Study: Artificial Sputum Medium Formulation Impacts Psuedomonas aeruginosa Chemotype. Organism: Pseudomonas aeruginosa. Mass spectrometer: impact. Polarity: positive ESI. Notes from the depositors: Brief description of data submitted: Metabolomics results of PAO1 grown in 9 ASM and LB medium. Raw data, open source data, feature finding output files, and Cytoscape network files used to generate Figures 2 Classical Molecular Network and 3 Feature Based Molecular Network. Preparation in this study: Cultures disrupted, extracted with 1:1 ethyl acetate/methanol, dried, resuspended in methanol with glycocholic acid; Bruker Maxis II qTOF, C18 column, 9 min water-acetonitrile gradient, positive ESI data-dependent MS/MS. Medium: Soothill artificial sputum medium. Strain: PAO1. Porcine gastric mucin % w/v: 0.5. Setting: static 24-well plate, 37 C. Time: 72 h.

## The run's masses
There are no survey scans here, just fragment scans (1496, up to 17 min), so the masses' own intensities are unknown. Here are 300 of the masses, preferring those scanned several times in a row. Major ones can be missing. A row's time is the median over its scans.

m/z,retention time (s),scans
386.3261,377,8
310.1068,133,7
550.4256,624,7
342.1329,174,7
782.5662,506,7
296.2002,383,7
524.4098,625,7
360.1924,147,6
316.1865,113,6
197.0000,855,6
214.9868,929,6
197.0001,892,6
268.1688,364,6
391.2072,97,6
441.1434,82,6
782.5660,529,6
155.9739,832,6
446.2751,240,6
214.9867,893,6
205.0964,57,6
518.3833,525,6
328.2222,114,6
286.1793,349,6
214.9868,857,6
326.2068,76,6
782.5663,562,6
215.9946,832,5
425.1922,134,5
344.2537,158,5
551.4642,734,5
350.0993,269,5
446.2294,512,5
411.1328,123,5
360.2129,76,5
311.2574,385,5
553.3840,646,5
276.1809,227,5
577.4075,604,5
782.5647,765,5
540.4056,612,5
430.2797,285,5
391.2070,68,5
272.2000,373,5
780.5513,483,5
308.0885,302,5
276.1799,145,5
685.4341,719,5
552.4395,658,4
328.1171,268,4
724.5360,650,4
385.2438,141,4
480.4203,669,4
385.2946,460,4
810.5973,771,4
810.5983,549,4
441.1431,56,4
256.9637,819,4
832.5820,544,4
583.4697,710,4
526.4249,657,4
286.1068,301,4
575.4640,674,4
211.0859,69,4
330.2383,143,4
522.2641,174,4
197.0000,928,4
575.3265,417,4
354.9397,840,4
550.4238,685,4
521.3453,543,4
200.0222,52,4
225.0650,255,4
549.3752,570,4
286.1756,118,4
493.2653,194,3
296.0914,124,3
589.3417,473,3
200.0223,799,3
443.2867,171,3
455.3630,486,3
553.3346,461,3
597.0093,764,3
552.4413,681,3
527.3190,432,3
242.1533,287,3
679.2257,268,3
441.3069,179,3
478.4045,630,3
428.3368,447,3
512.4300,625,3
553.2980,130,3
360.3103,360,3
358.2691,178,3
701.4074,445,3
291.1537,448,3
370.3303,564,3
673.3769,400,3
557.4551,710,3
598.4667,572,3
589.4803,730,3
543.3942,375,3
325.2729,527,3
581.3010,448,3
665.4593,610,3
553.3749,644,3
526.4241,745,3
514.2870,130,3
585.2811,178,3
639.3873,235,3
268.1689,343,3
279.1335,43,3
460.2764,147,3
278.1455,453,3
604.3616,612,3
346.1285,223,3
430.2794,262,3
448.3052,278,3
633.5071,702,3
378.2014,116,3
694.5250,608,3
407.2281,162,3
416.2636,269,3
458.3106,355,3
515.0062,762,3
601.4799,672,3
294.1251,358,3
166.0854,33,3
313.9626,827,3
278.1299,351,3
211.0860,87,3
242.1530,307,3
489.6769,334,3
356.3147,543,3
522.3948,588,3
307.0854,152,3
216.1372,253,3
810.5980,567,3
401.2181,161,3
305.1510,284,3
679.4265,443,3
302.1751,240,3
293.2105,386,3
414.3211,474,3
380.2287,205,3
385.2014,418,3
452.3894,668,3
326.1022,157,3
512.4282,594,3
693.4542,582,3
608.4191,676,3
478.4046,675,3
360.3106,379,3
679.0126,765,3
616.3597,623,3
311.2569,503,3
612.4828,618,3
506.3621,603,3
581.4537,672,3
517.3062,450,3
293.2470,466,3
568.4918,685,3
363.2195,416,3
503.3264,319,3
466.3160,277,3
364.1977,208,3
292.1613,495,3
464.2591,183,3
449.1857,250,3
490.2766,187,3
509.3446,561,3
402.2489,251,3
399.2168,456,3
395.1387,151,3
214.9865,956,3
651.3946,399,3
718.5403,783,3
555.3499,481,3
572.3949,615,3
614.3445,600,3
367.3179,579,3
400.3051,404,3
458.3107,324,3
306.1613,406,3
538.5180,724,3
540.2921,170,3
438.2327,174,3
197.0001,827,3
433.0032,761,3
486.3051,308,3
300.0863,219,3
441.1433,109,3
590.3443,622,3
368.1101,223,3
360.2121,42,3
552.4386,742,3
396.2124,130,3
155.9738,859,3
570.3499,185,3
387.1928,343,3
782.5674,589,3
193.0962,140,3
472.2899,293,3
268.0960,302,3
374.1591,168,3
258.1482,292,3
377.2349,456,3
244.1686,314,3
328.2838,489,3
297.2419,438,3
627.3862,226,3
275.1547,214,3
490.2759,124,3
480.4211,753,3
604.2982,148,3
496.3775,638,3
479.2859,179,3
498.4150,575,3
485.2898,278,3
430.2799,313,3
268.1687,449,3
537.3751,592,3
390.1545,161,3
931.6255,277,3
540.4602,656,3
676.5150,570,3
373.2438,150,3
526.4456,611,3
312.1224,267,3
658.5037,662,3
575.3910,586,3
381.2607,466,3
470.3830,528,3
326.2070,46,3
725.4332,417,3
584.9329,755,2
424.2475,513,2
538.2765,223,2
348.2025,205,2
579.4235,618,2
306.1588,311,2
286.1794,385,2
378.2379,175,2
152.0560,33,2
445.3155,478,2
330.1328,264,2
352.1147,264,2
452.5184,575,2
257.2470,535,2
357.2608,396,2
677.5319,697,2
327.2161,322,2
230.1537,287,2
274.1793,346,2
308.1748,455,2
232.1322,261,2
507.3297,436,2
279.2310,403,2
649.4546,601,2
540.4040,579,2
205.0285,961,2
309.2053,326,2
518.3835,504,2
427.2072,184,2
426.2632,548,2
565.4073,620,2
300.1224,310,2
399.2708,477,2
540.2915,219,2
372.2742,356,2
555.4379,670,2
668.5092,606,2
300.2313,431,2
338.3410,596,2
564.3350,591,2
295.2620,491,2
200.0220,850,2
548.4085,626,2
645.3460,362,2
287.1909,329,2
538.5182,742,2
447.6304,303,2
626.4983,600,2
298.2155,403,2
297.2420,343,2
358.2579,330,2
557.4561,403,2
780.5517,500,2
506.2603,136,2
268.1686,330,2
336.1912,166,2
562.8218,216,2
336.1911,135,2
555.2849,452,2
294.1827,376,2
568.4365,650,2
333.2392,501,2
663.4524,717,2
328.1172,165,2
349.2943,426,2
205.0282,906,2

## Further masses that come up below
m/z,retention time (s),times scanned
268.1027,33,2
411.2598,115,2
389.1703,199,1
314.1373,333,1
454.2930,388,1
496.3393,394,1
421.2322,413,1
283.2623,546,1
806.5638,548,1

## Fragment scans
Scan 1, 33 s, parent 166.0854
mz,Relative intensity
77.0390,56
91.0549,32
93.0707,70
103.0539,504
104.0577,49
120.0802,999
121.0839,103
Level 2: Phenylalanine | C9H11NO2 | [M+H]+ | NC(Cc1ccccc1)C(=O)O.
Annotated peaks: 77.0390 = C6H5+ phenyl | 91.0549 = C7H7+ benzyl/tropylium | 103.0539 = C8H7+ | 120.0802 = C8H10N+ phenylalanine immonium

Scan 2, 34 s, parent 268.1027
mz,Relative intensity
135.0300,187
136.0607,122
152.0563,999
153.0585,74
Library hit: 2'-Deoxyguanosine; C10H13N5O4; [M+H]+; OCC1OC(n2cnc3c(=O)[nH]c(N)nc32)CC1O.
Annotated peaks: 135.0300 = C5H3N4O+ | 152.0563 = C5H6N5O+ protonated guanine

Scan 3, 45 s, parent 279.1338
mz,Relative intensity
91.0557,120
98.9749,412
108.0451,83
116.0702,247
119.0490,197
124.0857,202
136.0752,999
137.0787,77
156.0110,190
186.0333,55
[M+H]+ of C14H18N2O4; a weak lead is tyrosyl-proline, NC(Cc1ccc(O)cc1)C(=O)N1CCCC1C(=O)O or something close to it. Confidence 0.66. Likely class: Carboxylic acids and derivatives.
Annotated peaks: 116.0702 = C5H10NO2+ | 119.0490 = C8H7O+ | 136.0752 = C8H10NO+

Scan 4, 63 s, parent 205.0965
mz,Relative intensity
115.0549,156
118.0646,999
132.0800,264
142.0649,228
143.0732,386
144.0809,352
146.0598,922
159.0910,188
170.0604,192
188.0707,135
C11H12N2O2, seen as [M+H]+. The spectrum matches Tryptophan, NC(Cc1c[nH]c2ccccc12)C(=O)O (MSI level 2).
Annotated peaks: 115.0549 = C9H7+ | 118.0646 = C8H8N+ (*c1c[nH]c2ccccc12) | 132.0800 = C9H10N+ (*Cc1c[nH]c2ccccc12) | 142.0649 = C10H8N+ | 143.0732 = C10H9N+• | 144.0809 = C10H10N+ | 146.0598 = C9H8NO+ | 159.0910 = C10H11N2+ tryptophan immonium | 170.0604 = C11H8NO+ | 188.0707 = C11H10NO2+

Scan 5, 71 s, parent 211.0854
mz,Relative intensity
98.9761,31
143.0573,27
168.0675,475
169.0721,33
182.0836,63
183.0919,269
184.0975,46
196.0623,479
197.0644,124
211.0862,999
[M+H]+, C13H10N2O, Cn1c2cccc(=O)c-2nc2ccccc21, Pyocyanin [level 2].
Annotated peaks: 168.0675 = C11H8N2+• | 182.0836 = C12H10N2+• | 183.0919 = C12H11N2+ | 196.0623 = C12H8N2O+• | 211.0862 = C13H11N2O+ precursor

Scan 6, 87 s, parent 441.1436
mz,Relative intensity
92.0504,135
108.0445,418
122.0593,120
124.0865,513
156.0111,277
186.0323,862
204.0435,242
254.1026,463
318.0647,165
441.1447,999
[M+H]+ of C18H24N4O7S, probably Cc1cc(C)nc(NS(=O)(=O)c2ccc(NC3OC(CO)C(O)C(O)C3O)cc2)n1. Confidence 0.77. Likely class: Benzene and substituted derivatives.
Candidates for C18H24N4O7S [M+H]+, with the chance of each: Cc1cc(C)nc(NS(=O)(=O)c2ccc(NC3OC(CO)C(O)C(O)C3O)cc2)n1, p=0.77 | something else, p=0.23
Annotated peaks: 108.0445 = C6H6NO+ | 122.0593 = C7H8NO+ | 124.0865 = C6H10N3+ (*Nc1nc(C)cc(C)n1) | 156.0111 = C6H6NO2S+ | 254.1026 = C12H16NO5+ (*c1ccc(NC2OC(CO)C(O)C(O)C2O)cc1) | 318.0647 = C12H16NO7S+ (*S(=O)(=O)c1ccc(NC2OC(CO)C(O)C(O)C2O)cc1) | 441.1447 = C18H25N4O7S+ precursor

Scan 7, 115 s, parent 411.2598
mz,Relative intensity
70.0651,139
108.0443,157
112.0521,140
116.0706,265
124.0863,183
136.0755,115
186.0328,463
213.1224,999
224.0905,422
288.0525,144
[M+H]+ of C20H34N4O5; a weak lead is CC(C)C(N)C(=O)NC(C(=O)N1CCCC1C(=O)N1CCCC1C(=O)O)C(C)C or something close to it. Confidence 0.63.
Annotated peaks: 70.0651 = C4H8N+ | 108.0443 = C6H6NO+ | 116.0706 = C5H10NO2+ | 124.0863 = C6H10N3+ | 136.0755 = C8H10NO+ | 213.1224 = C10H17N2O3+ | 224.0905 = C11H14NO4+

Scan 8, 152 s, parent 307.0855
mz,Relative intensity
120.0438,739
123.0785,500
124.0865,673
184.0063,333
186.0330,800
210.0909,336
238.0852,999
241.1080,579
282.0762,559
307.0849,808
Tentatively Cc1cc(C)nc(NS(=O)(=O)c2ccc(NC=O)cc2)n1 (C13H14N4O3S, [M+H]+). Confidence 0.56.
Candidates for C13H14N4O3S [M+H]+, with the chance of each: Cc1cc(C)nc(NS(=O)(=O)c2ccc(NC=O)cc2)n1, p=0.56 | formylsulfamethin, Cc1cc(NS(=O)(=O)c2ccc(NC=O)cc2)nc(C)n1, p=0.03 | something else, p=0.41
Annotated peaks: 120.0438 = C7H6NO+ | 123.0785 = C6H9N3+• | 124.0865 = C6H10N3+ | 184.0063 = C7H6NO3S+ | 186.0330 = C6H8N3O2S+ | 238.0852 = C13H10N4O+• | 241.1080 = C13H13N4O+ | 282.0762 = C11H14N4O3S+• | 307.0849 = C13H15N4O3S+ precursor

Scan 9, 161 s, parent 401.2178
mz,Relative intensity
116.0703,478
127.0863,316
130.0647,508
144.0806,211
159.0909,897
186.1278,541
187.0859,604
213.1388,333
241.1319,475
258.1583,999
[M+H]+ of C21H28N4O4; probably CC(C)C(NC(=O)C(N)Cc1c[nH]c2ccccc12)C(=O)N1CCCC1C(=O)O or a near isomer. Confidence 0.74.
Annotated peaks: 116.0703 = C5H10NO2+ | 127.0863 = C6H11N2O+ | 130.0647 = C9H8N+ | 144.0806 = C10H10N+ | 159.0909 = C10H11N2+ | 186.1278 = C13H16N+ | 187.0859 = C11H11N2O+ | 213.1388 = C14H17N2+ | 241.1319 = C15H17N2O+ | 258.1583 = C15H20N3O+

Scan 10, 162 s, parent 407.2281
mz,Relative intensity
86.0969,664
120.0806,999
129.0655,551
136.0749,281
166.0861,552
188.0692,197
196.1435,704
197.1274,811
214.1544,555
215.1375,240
[M+H]+ of C20H30N4O5; a weak lead is Gln-Leu-Phe, CC(C)CC(NC(=O)C(N)CCC(N)=O)C(=O)NC(Cc1ccccc1)C(=O)O or something close to it. Confidence 0.52.
Candidates for C20H30N4O5 [M+H]+, with the chance of each: Gln-Leu-Phe, CC(C)CC(NC(=O)C(N)CCC(N)=O)C(=O)NC(Cc1ccccc1)C(=O)O, p=0.23 | Gln-Ile-Phe, CCC(C)C(NC(=O)C(N)CCC(N)=O)C(=O)NC(Cc1ccccc1)C(=O)O, p=0.11 | something else, p=0.66
Annotated peaks: 86.0969 = C5H12N+ | 120.0806 = C8H10N+ | 129.0655 = C5H9N2O2+ | 136.0749 = C8H10NO+ | 166.0861 = C9H12NO2+ | 188.0692 = C11H10NO2+ | 196.1435 = C10H18N3O+ | 197.1274 = C10H17N2O2+ | 214.1544 = C10H20N3O2+ | 215.1375 = C10H19N2O3+

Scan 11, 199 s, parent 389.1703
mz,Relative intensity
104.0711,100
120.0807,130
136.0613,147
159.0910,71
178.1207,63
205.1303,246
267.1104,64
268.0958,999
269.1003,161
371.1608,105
Tentatively O=C(NC(CO)(CO)CO)c1cc2cc3c4c(c2oc1=O)CCCN4CCC3 (C20H24N2O6, [M+H]+). Confidence 0.58.
Candidates for C20H24N2O6 [M+H]+, with the chance of each: O=C(NC(CO)(CO)CO)c1cc2cc3c4c(c2oc1=O)CCCN4CCC3, p=0.58 | something else, p=0.42
Annotated peaks: 104.0711 = C4H10NO2+ | 120.0807 = C8H10N+ | 159.0910 = C10H11N2+ | 268.0958 = C16H14NO3+ | 371.1608 = C20H23N2O5+

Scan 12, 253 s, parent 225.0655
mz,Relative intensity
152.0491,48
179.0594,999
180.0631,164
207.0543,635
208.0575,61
Level 2: phenazine-1-carboxylic acid | C13H8N2O2 | [M+H]+ | O=C(O)c1cccc2nc3ccccc3nc12 Isomers are not excluded.
Annotated peaks: 152.0491 = C11H6N+ | 179.0594 = C12H7N2+ | 207.0543 = C13H7N2O+

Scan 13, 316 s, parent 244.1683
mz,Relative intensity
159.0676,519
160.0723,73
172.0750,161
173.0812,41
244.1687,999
Best structure, with high confidence: HHQ, CCCCCCCc1cc(=O)c2ccccc2[nH]1 (C16H21NO, [M+H]+). Confidence 1.00.
Candidates for C16H21NO [M+H]+, with the chance of each: HHQ, CCCCCCCc1cc(=O)c2ccccc2[nH]1, p=1.00 | something else, p=0.00
Annotated peaks: 159.0676 = C10H9NO+• | 172.0750 = C11H10NO+ (*CCc1cc(=O)c2ccccc2[nH]1) | 244.1687 = C16H22NO+ precursor

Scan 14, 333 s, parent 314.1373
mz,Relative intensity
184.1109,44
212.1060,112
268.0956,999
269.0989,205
[M+H]+ of C18H19NO4, probably Coumarin 314, CCOC(=O)c1cc2cc3c4c(c2oc1=O)CCCN4CCC3. Confidence 0.85.
Candidates for C18H19NO4 [M+H]+, with the chance of each: Coumarin 314, CCOC(=O)c1cc2cc3c4c(c2oc1=O)CCCN4CCC3, p=0.85 | something else, p=0.15
Annotated peaks: 184.1109 = C13H14N+ | 212.1060 = C14H14NO+ | 268.0956 = C16H14NO3+

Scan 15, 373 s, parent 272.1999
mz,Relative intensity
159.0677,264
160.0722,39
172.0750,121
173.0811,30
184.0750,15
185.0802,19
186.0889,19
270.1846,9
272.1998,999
[M+H]+ of C18H25NO; probably 2-Nonylquinolin-4(1h)-One, CCCCCCCCCc1cc(=O)c2ccccc2[nH]1 or a near isomer. Confidence 0.83. Likely class: Quinolines and derivatives.
Candidates for C18H25NO [M+H]+, with the chance of each: 2-Nonylquinolin-4(1h)-One, CCCCCCCCCc1cc(=O)c2ccccc2[nH]1, p=0.32 | 3-methyl-2-octyl-1H-quinolin-4-one, CCCCCCCCc1[nH]c2ccccc2c(=O)c1C, p=0.04 | something else, p=0.64
Annotated peaks: 159.0677 = C10H9NO+• | 172.0750 = C11H10NO+ | 272.1998 = C18H26NO+ precursor

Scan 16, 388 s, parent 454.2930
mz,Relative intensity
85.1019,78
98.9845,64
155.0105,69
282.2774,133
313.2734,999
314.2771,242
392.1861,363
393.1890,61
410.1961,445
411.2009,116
LPE 16:0, C21H44NO7P, [M+H]+; lysophosphatidylethanolamine by its class-specific fragments.
Annotated peaks: 85.1019 = C6H13+ | 98.9845 = H4O4P+ | 155.0105 = C3H8O5P+ | 282.2774 = C18H36NO+ | 313.2734 = C19H37O3+

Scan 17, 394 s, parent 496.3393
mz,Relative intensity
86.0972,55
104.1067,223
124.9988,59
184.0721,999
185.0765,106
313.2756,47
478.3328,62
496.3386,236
LPC 16:0, C24H50NO7P, [M+H]+; lysophosphatidylcholine by its class-specific fragments. The spectrum gives chain length, not branching or attachment site.
Annotated peaks: 86.0972 = C5H12N+ | 104.1067 = C5H14NO+ | 124.9988 = C2H6O4P+ | 184.0721 = C5H15NO4P+ | 496.3386 = C24H51NO7P+ precursor

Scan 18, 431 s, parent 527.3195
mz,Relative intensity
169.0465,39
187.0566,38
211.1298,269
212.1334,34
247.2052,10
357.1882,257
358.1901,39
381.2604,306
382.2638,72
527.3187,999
[M+Na]+ of C26H48O9; probably Rha-C10-C10, CCCCCCCC(CC(=O)O)OC(=O)CC(CCCCCCC)OC1OC(C)C(O)C(O)C1O or a near isomer. Confidence 0.81. Likely class: Fatty Acyls.
Annotated peaks: 169.0465 = C6H10NaO4+ | 187.0566 = C6H12NaO5+ | 211.1298 = C10H20NaO3+ | 381.2604 = C20H38NaO5+ | 527.3187 = C26H48NaO9+ precursor

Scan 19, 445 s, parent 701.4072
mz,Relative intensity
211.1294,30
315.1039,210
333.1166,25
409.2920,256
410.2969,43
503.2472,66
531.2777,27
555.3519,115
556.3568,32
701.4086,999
[M+Na]+ of C34H62O13; a weak lead is CCCCCCCCCC(CC(=O)O)OC(=O)CC(CCCCCCC)OC1OC(C)C(O)C(O)C1OC1OC(C)C(O)C(O)C1O or something close to it. Confidence 0.52.
Candidates for C34H62O13 [M+Na]+, with the chance of each: CCCCCCCCCC(CC(=O)O)OC(=O)CC(CCCCCCC)OC1OC(C)C(O)C(O)C1OC1OC(C)C(O)C(O)C1O, p=0.38 | something else, p=0.62
Annotated peaks: 211.1294 = C10H20NaO3+ | 315.1039 = C12H20NaO8+ | 701.4086 = C34H62NaO13+ precursor

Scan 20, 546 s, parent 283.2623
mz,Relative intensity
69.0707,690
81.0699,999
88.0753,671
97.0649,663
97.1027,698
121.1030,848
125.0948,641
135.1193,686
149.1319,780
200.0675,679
Tentatively the lipid FA 18:1 (C18H34O2, [M+H]+). Much of the strong signal is not assigned to this ion.

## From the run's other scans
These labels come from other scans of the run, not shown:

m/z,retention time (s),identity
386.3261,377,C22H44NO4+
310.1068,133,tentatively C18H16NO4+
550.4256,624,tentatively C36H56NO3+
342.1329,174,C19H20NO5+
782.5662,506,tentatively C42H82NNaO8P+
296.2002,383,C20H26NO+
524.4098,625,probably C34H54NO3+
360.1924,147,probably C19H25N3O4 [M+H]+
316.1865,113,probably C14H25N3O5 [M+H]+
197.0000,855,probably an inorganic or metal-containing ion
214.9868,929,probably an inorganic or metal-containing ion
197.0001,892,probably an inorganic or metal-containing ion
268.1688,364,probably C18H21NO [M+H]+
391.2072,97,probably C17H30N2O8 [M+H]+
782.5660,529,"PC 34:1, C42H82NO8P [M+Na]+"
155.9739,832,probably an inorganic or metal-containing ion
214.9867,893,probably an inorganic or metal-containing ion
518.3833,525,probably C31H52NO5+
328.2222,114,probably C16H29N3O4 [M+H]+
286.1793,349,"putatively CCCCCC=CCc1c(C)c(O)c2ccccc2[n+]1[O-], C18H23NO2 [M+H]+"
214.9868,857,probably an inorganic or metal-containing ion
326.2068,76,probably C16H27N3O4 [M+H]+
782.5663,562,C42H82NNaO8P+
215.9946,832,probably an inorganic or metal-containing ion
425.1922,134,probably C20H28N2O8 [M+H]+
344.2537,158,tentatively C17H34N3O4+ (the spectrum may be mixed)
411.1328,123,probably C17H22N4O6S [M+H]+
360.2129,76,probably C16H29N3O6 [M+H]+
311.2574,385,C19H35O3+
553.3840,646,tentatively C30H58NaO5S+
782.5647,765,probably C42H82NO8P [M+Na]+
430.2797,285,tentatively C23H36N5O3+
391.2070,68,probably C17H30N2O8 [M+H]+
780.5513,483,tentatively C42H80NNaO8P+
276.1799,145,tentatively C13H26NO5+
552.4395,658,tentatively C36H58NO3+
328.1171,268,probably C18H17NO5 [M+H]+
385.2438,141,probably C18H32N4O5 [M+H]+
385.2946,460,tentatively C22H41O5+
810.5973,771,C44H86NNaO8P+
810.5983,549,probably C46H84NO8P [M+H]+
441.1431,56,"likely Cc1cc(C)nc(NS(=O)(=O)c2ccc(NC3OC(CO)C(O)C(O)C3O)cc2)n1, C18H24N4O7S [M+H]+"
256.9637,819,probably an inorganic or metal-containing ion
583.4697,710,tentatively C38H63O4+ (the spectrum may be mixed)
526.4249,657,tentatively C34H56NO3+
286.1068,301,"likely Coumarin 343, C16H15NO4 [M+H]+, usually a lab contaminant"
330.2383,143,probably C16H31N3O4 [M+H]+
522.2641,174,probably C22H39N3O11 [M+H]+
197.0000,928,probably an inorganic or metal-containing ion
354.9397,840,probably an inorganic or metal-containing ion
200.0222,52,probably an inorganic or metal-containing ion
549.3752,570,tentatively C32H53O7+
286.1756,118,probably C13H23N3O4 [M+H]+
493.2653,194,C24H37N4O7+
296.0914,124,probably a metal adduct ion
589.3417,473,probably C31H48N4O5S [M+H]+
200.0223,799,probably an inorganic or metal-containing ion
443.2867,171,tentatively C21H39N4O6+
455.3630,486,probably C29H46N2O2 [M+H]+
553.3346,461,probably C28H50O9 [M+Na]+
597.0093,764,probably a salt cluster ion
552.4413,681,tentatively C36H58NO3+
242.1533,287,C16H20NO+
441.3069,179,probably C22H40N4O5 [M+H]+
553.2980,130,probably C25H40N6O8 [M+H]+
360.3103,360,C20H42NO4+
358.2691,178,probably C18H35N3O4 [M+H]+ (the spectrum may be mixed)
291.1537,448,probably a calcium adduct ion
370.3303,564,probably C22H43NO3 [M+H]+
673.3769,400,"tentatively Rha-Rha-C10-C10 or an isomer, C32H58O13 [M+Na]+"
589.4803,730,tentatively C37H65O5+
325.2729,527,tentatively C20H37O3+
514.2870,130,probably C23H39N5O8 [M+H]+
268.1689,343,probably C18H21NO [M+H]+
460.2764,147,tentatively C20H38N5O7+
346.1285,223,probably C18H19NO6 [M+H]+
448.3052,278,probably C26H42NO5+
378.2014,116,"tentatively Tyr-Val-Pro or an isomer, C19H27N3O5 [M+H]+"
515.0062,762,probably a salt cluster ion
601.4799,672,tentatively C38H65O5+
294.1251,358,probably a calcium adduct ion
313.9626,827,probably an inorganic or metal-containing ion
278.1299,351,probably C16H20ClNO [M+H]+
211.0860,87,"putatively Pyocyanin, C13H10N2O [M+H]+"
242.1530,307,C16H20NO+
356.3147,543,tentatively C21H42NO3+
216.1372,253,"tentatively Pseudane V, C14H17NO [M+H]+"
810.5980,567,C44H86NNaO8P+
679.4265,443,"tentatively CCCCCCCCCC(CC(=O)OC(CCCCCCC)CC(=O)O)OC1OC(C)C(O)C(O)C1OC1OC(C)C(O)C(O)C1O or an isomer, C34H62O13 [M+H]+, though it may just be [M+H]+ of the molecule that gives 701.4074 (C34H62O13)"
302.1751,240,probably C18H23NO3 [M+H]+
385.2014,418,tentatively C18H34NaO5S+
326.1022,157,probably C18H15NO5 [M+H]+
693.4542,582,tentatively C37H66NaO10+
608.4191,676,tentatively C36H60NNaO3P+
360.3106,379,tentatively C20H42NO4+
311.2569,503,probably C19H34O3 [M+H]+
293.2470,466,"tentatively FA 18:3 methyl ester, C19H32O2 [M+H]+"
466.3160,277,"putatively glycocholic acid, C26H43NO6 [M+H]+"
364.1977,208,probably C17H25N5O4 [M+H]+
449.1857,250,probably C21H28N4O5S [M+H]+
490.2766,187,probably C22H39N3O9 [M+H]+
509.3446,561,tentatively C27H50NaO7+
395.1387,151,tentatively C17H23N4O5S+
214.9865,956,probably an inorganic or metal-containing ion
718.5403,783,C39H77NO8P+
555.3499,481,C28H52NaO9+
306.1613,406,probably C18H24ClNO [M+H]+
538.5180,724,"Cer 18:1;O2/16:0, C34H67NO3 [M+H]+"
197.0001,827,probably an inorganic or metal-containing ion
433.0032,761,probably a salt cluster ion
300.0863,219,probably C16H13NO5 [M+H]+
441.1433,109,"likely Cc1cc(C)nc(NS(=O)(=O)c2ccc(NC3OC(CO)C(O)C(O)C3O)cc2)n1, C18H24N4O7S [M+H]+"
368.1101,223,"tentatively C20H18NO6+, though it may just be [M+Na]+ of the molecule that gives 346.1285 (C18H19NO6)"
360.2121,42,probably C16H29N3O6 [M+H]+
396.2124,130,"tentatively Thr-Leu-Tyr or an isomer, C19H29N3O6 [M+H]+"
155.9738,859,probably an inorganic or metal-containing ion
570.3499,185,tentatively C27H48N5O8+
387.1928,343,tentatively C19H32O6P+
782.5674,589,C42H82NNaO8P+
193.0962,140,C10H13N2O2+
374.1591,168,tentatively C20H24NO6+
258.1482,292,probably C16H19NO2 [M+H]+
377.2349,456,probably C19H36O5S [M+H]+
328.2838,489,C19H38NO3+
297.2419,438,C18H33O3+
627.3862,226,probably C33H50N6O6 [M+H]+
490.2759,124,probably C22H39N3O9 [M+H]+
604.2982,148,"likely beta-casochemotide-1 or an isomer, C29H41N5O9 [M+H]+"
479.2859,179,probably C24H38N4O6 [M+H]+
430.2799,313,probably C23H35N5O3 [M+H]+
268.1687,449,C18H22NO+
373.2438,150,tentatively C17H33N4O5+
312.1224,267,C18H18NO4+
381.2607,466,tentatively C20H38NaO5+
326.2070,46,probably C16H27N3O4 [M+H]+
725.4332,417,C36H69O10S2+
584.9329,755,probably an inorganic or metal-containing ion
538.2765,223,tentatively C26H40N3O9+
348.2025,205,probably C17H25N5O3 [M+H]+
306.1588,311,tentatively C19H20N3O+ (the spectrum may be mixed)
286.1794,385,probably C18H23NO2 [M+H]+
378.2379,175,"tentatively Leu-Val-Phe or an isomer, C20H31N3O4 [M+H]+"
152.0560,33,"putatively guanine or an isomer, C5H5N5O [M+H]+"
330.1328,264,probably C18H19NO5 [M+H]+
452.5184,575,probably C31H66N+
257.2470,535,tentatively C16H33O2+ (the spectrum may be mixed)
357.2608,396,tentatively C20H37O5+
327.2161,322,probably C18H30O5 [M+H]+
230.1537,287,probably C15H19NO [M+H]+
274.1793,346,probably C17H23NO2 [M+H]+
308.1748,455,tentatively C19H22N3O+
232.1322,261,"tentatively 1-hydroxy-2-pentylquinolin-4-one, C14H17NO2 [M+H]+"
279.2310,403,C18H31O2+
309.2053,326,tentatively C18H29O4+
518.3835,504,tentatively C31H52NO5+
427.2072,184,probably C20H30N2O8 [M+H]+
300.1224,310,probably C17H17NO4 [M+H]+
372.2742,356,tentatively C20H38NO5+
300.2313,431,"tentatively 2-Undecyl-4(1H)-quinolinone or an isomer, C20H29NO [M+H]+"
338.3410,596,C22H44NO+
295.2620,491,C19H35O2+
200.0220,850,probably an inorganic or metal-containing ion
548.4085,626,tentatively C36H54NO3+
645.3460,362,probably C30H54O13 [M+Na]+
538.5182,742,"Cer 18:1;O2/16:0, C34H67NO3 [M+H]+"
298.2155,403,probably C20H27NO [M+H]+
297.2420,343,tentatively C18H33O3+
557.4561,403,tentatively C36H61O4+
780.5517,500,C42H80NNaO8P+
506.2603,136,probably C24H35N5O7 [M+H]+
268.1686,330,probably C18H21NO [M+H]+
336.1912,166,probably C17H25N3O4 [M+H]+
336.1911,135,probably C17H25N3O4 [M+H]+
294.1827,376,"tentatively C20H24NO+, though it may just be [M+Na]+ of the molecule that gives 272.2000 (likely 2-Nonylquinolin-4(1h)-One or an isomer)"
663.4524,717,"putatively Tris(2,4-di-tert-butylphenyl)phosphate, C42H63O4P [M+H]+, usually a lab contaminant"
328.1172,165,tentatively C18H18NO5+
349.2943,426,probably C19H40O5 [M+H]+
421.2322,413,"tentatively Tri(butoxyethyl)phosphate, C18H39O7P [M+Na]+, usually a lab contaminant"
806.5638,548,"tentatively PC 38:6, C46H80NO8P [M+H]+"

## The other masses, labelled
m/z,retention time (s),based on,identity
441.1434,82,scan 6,"likely Cc1cc(C)nc(NS(=O)(=O)c2ccc(NC3OC(CO)C(O)C(O)C3O)cc2)n1, C18H24N4O7S [M+H]+"
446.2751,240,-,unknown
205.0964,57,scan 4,"putatively Tryptophan, C11H12N2O2 [M+H]+"
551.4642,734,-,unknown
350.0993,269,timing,probably [M+Na]+ of the molecule that gives 328.1171 (C18H17NO5)
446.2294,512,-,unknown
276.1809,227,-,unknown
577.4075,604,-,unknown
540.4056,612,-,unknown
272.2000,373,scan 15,"likely 2-Nonylquinolin-4(1h)-One or an isomer, C18H25NO [M+H]+"
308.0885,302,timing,"probably [M+Na]+ of the molecule that gives 286.1068 (likely Coumarin 343), usually a lab contaminant"
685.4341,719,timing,"probably [M+Na]+ of the molecule that gives 663.4524 (putatively Tris(2,4-di-tert-butylphenyl)phosphate), usually a lab contaminant"
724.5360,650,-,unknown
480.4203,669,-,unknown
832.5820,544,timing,probably [M+Na]+ of the molecule that gives 810.5983 (C46H84NO8P)
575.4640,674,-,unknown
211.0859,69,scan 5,"putatively Pyocyanin, C13H10N2O [M+H]+"
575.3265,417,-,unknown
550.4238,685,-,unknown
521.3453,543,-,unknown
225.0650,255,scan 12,"putatively phenazine-1-carboxylic acid, C13H8N2O2 [M+H]+"
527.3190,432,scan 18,"likely Rha-C10-C10 or an isomer, C26H48O9 [M+Na]+"
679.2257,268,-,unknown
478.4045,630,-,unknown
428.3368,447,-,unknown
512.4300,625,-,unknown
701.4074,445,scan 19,"tentatively CCCCCCCCCC(CC(=O)O)OC(=O)CC(CCCCCCC)OC1OC(C)C(O)C(O)C1OC1OC(C)C(O)C(O)C1O or an isomer, C34H62O13 [M+Na]+"
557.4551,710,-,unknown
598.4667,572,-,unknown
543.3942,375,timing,probably [2M+H]+ of the molecule that gives 272.2000 (likely 2-Nonylquinolin-4(1h)-One or an isomer)
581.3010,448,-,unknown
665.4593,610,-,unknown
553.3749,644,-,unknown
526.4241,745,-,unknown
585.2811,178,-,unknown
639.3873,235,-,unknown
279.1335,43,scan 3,"tentatively tyrosyl-proline or an isomer, C14H18N2O4 [M+H]+"
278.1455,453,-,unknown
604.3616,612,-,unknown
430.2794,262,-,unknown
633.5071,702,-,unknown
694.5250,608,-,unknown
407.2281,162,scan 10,"tentatively Gln-Leu-Phe or an isomer, C20H30N4O5 [M+H]+"
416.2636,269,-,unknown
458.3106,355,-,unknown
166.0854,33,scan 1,"putatively Phenylalanine, C9H11NO2 [M+H]+"
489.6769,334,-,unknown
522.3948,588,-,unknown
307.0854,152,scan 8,"tentatively Cc1cc(C)nc(NS(=O)(=O)c2ccc(NC=O)cc2)n1, C13H14N4O3S [M+H]+"
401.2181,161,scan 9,"likely CC(C)C(NC(=O)C(N)Cc1c[nH]c2ccccc12)C(=O)N1CCCC1C(=O)O or an isomer, C21H28N4O4 [M+H]+"
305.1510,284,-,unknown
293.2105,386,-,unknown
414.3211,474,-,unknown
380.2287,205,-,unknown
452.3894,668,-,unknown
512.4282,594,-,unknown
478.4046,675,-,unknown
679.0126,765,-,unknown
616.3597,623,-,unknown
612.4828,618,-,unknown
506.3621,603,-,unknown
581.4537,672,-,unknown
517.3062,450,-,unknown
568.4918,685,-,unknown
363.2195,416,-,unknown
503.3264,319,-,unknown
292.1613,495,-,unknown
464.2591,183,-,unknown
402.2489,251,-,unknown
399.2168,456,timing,probably [M+Na]+ of the molecule that gives 377.2349 (C19H36O5S)
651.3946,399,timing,probably [M+H]+ of the molecule that gives 673.3769 (tentatively Rha-Rha-C10-C10 or an isomer)
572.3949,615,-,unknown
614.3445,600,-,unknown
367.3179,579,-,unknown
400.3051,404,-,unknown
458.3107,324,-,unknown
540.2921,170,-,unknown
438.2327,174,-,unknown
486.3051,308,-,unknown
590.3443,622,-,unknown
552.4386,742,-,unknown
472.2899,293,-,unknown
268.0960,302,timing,"probably [M+H-H2O]+ of the molecule that gives 286.1068 (likely Coumarin 343), usually a lab contaminant"
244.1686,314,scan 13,"HHQ, C16H21NO [M+H]+"
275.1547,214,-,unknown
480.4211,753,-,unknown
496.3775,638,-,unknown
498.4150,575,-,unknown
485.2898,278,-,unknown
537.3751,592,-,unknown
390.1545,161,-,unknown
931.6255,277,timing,probably [2M+H]+ of the molecule that gives 466.3160 (putatively glycocholic acid)
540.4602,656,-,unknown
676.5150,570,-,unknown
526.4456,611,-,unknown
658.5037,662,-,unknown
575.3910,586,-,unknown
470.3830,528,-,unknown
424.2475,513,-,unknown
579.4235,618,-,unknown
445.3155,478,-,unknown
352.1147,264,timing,probably [M+Na]+ of the molecule that gives 330.1328 (C18H19NO5)
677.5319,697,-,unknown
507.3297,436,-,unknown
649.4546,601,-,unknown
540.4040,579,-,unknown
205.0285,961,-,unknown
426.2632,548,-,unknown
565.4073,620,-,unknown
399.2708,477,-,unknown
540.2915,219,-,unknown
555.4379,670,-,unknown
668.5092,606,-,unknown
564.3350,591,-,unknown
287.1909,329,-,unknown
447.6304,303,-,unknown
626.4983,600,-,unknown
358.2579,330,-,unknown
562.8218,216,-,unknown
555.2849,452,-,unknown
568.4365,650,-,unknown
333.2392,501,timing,probably [M+Na]+ of the molecule that gives 311.2569 (C19H34O3)
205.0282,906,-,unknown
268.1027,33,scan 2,"putatively 2'-Deoxyguanosine, C10H13N5O4 [M+H]+"
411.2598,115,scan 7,"tentatively CC(C)C(N)C(=O)NC(C(=O)N1CCCC1C(=O)N1CCCC1C(=O)O)C(C)C or an isomer, C20H34N4O5 [M+H]+"
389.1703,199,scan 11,"tentatively O=C(NC(CO)(CO)CO)c1cc2cc3c4c(c2oc1=O)CCCN4CCC3, C20H24N2O6 [M+H]+"
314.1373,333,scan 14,"likely Coumarin 314, C18H19NO4 [M+H]+, usually a lab contaminant"
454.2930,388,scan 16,"LPE 16:0, C21H44NO7P [M+H]+"
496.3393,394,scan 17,"LPC 16:0, C24H50NO7P [M+H]+"
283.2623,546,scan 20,"tentatively FA 18:1, C18H34O2 [M+H]+ (the spectrum may be mixed)"

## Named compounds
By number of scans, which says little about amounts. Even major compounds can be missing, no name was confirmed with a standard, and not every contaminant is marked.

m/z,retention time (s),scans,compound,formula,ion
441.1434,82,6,likely Cc1cc(C)nc(NS(=O)(=O)c2ccc(NC3OC(CO)C(O)C(O)C3O)cc2)n1,C18H24N4O7S,[M+H]+
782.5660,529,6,PC 34:1,C42H82NO8P,[M+Na]+
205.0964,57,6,putatively Tryptophan,C11H12N2O2,[M+H]+
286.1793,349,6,putatively CCCCCC=CCc1c(C)c(O)c2ccccc2[n+]1[O-],C18H23NO2,[M+H]+
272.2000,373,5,likely 2-Nonylquinolin-4(1h)-One or an isomer,C18H25NO,[M+H]+
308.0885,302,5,"likely Coumarin 343, usually a lab contaminant",C16H15NO4,probably [M+Na]+
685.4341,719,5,"putatively Tris(2,4-di-tert-butylphenyl)phosphate, usually a lab contaminant",C42H63O4P,probably [M+Na]+
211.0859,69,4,putatively Pyocyanin,C13H10N2O,[M+H]+
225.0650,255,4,putatively phenazine-1-carboxylic acid,C13H8N2O2,[M+H]+
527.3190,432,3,likely Rha-C10-C10 or an isomer,C26H48O9,[M+Na]+
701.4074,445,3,tentatively CCCCCCCCCC(CC(=O)O)OC(=O)CC(CCCCCCC)OC1OC(C)C(O)C(O)C1OC1OC(C)C(O)C(O)C1O or an isomer,C34H62O13,[M+Na]+
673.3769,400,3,tentatively Rha-Rha-C10-C10 or an isomer,C32H58O13,[M+Na]+
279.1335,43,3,tentatively tyrosyl-proline or an isomer,C14H18N2O4,[M+H]+
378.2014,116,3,tentatively Tyr-Val-Pro or an isomer,C19H27N3O5,[M+H]+
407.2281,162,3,tentatively Gln-Leu-Phe or an isomer,C20H30N4O5,[M+H]+
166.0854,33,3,putatively Phenylalanine,C9H11NO2,[M+H]+
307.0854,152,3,tentatively Cc1cc(C)nc(NS(=O)(=O)c2ccc(NC=O)cc2)n1,C13H14N4O3S,[M+H]+
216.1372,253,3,tentatively Pseudane V,C14H17NO,[M+H]+
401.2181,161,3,likely CC(C)C(NC(=O)C(N)Cc1c[nH]c2ccccc12)C(=O)N1CCCC1C(=O)O or an isomer,C21H28N4O4,[M+H]+
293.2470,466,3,tentatively FA 18:3 methyl ester,C19H32O2,[M+H]+
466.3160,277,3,putatively glycocholic acid,C26H43NO6,[M+H]+
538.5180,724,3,Cer 18:1;O2/16:0,C34H67NO3,[M+H]+
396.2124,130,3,tentatively Thr-Leu-Tyr or an isomer,C19H29N3O6,[M+H]+
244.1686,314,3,HHQ,C16H21NO,[M+H]+
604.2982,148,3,likely beta-casochemotide-1 or an isomer,C29H41N5O9,[M+H]+
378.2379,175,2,tentatively Leu-Val-Phe or an isomer,C20H31N3O4,[M+H]+
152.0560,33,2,putatively guanine or an isomer,C5H5N5O,[M+H]+
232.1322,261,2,tentatively 1-hydroxy-2-pentylquinolin-4-one,C14H17NO2,[M+H]+
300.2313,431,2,tentatively 2-Undecyl-4(1H)-quinolinone or an isomer,C20H29NO,[M+H]+
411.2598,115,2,tentatively CC(C)C(N)C(=O)NC(C(=O)N1CCCC1C(=O)N1CCCC1C(=O)O)C(C)C or an isomer,C20H34N4O5,[M+H]+
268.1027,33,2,putatively 2'-Deoxyguanosine,C10H13N5O4,[M+H]+
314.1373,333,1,"likely Coumarin 314, usually a lab contaminant",C18H19NO4,[M+H]+
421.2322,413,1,"tentatively Tri(butoxyethyl)phosphate, usually a lab contaminant",C18H39O7P,[M+Na]+
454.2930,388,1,LPE 16:0,C21H44NO7P,[M+H]+
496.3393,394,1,LPC 16:0,C24H50NO7P,[M+H]+
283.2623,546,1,tentatively FA 18:1 (the spectrum may be mixed),C18H34O2,[M+H]+
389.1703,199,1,tentatively O=C(NC(CO)(CO)CO)c1cc2cc3c4c(c2oc1=O)CCCN4CCC3,C20H24N2O6,[M+H]+
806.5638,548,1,tentatively PC 38:6,C46H80NO8P,[M+H]+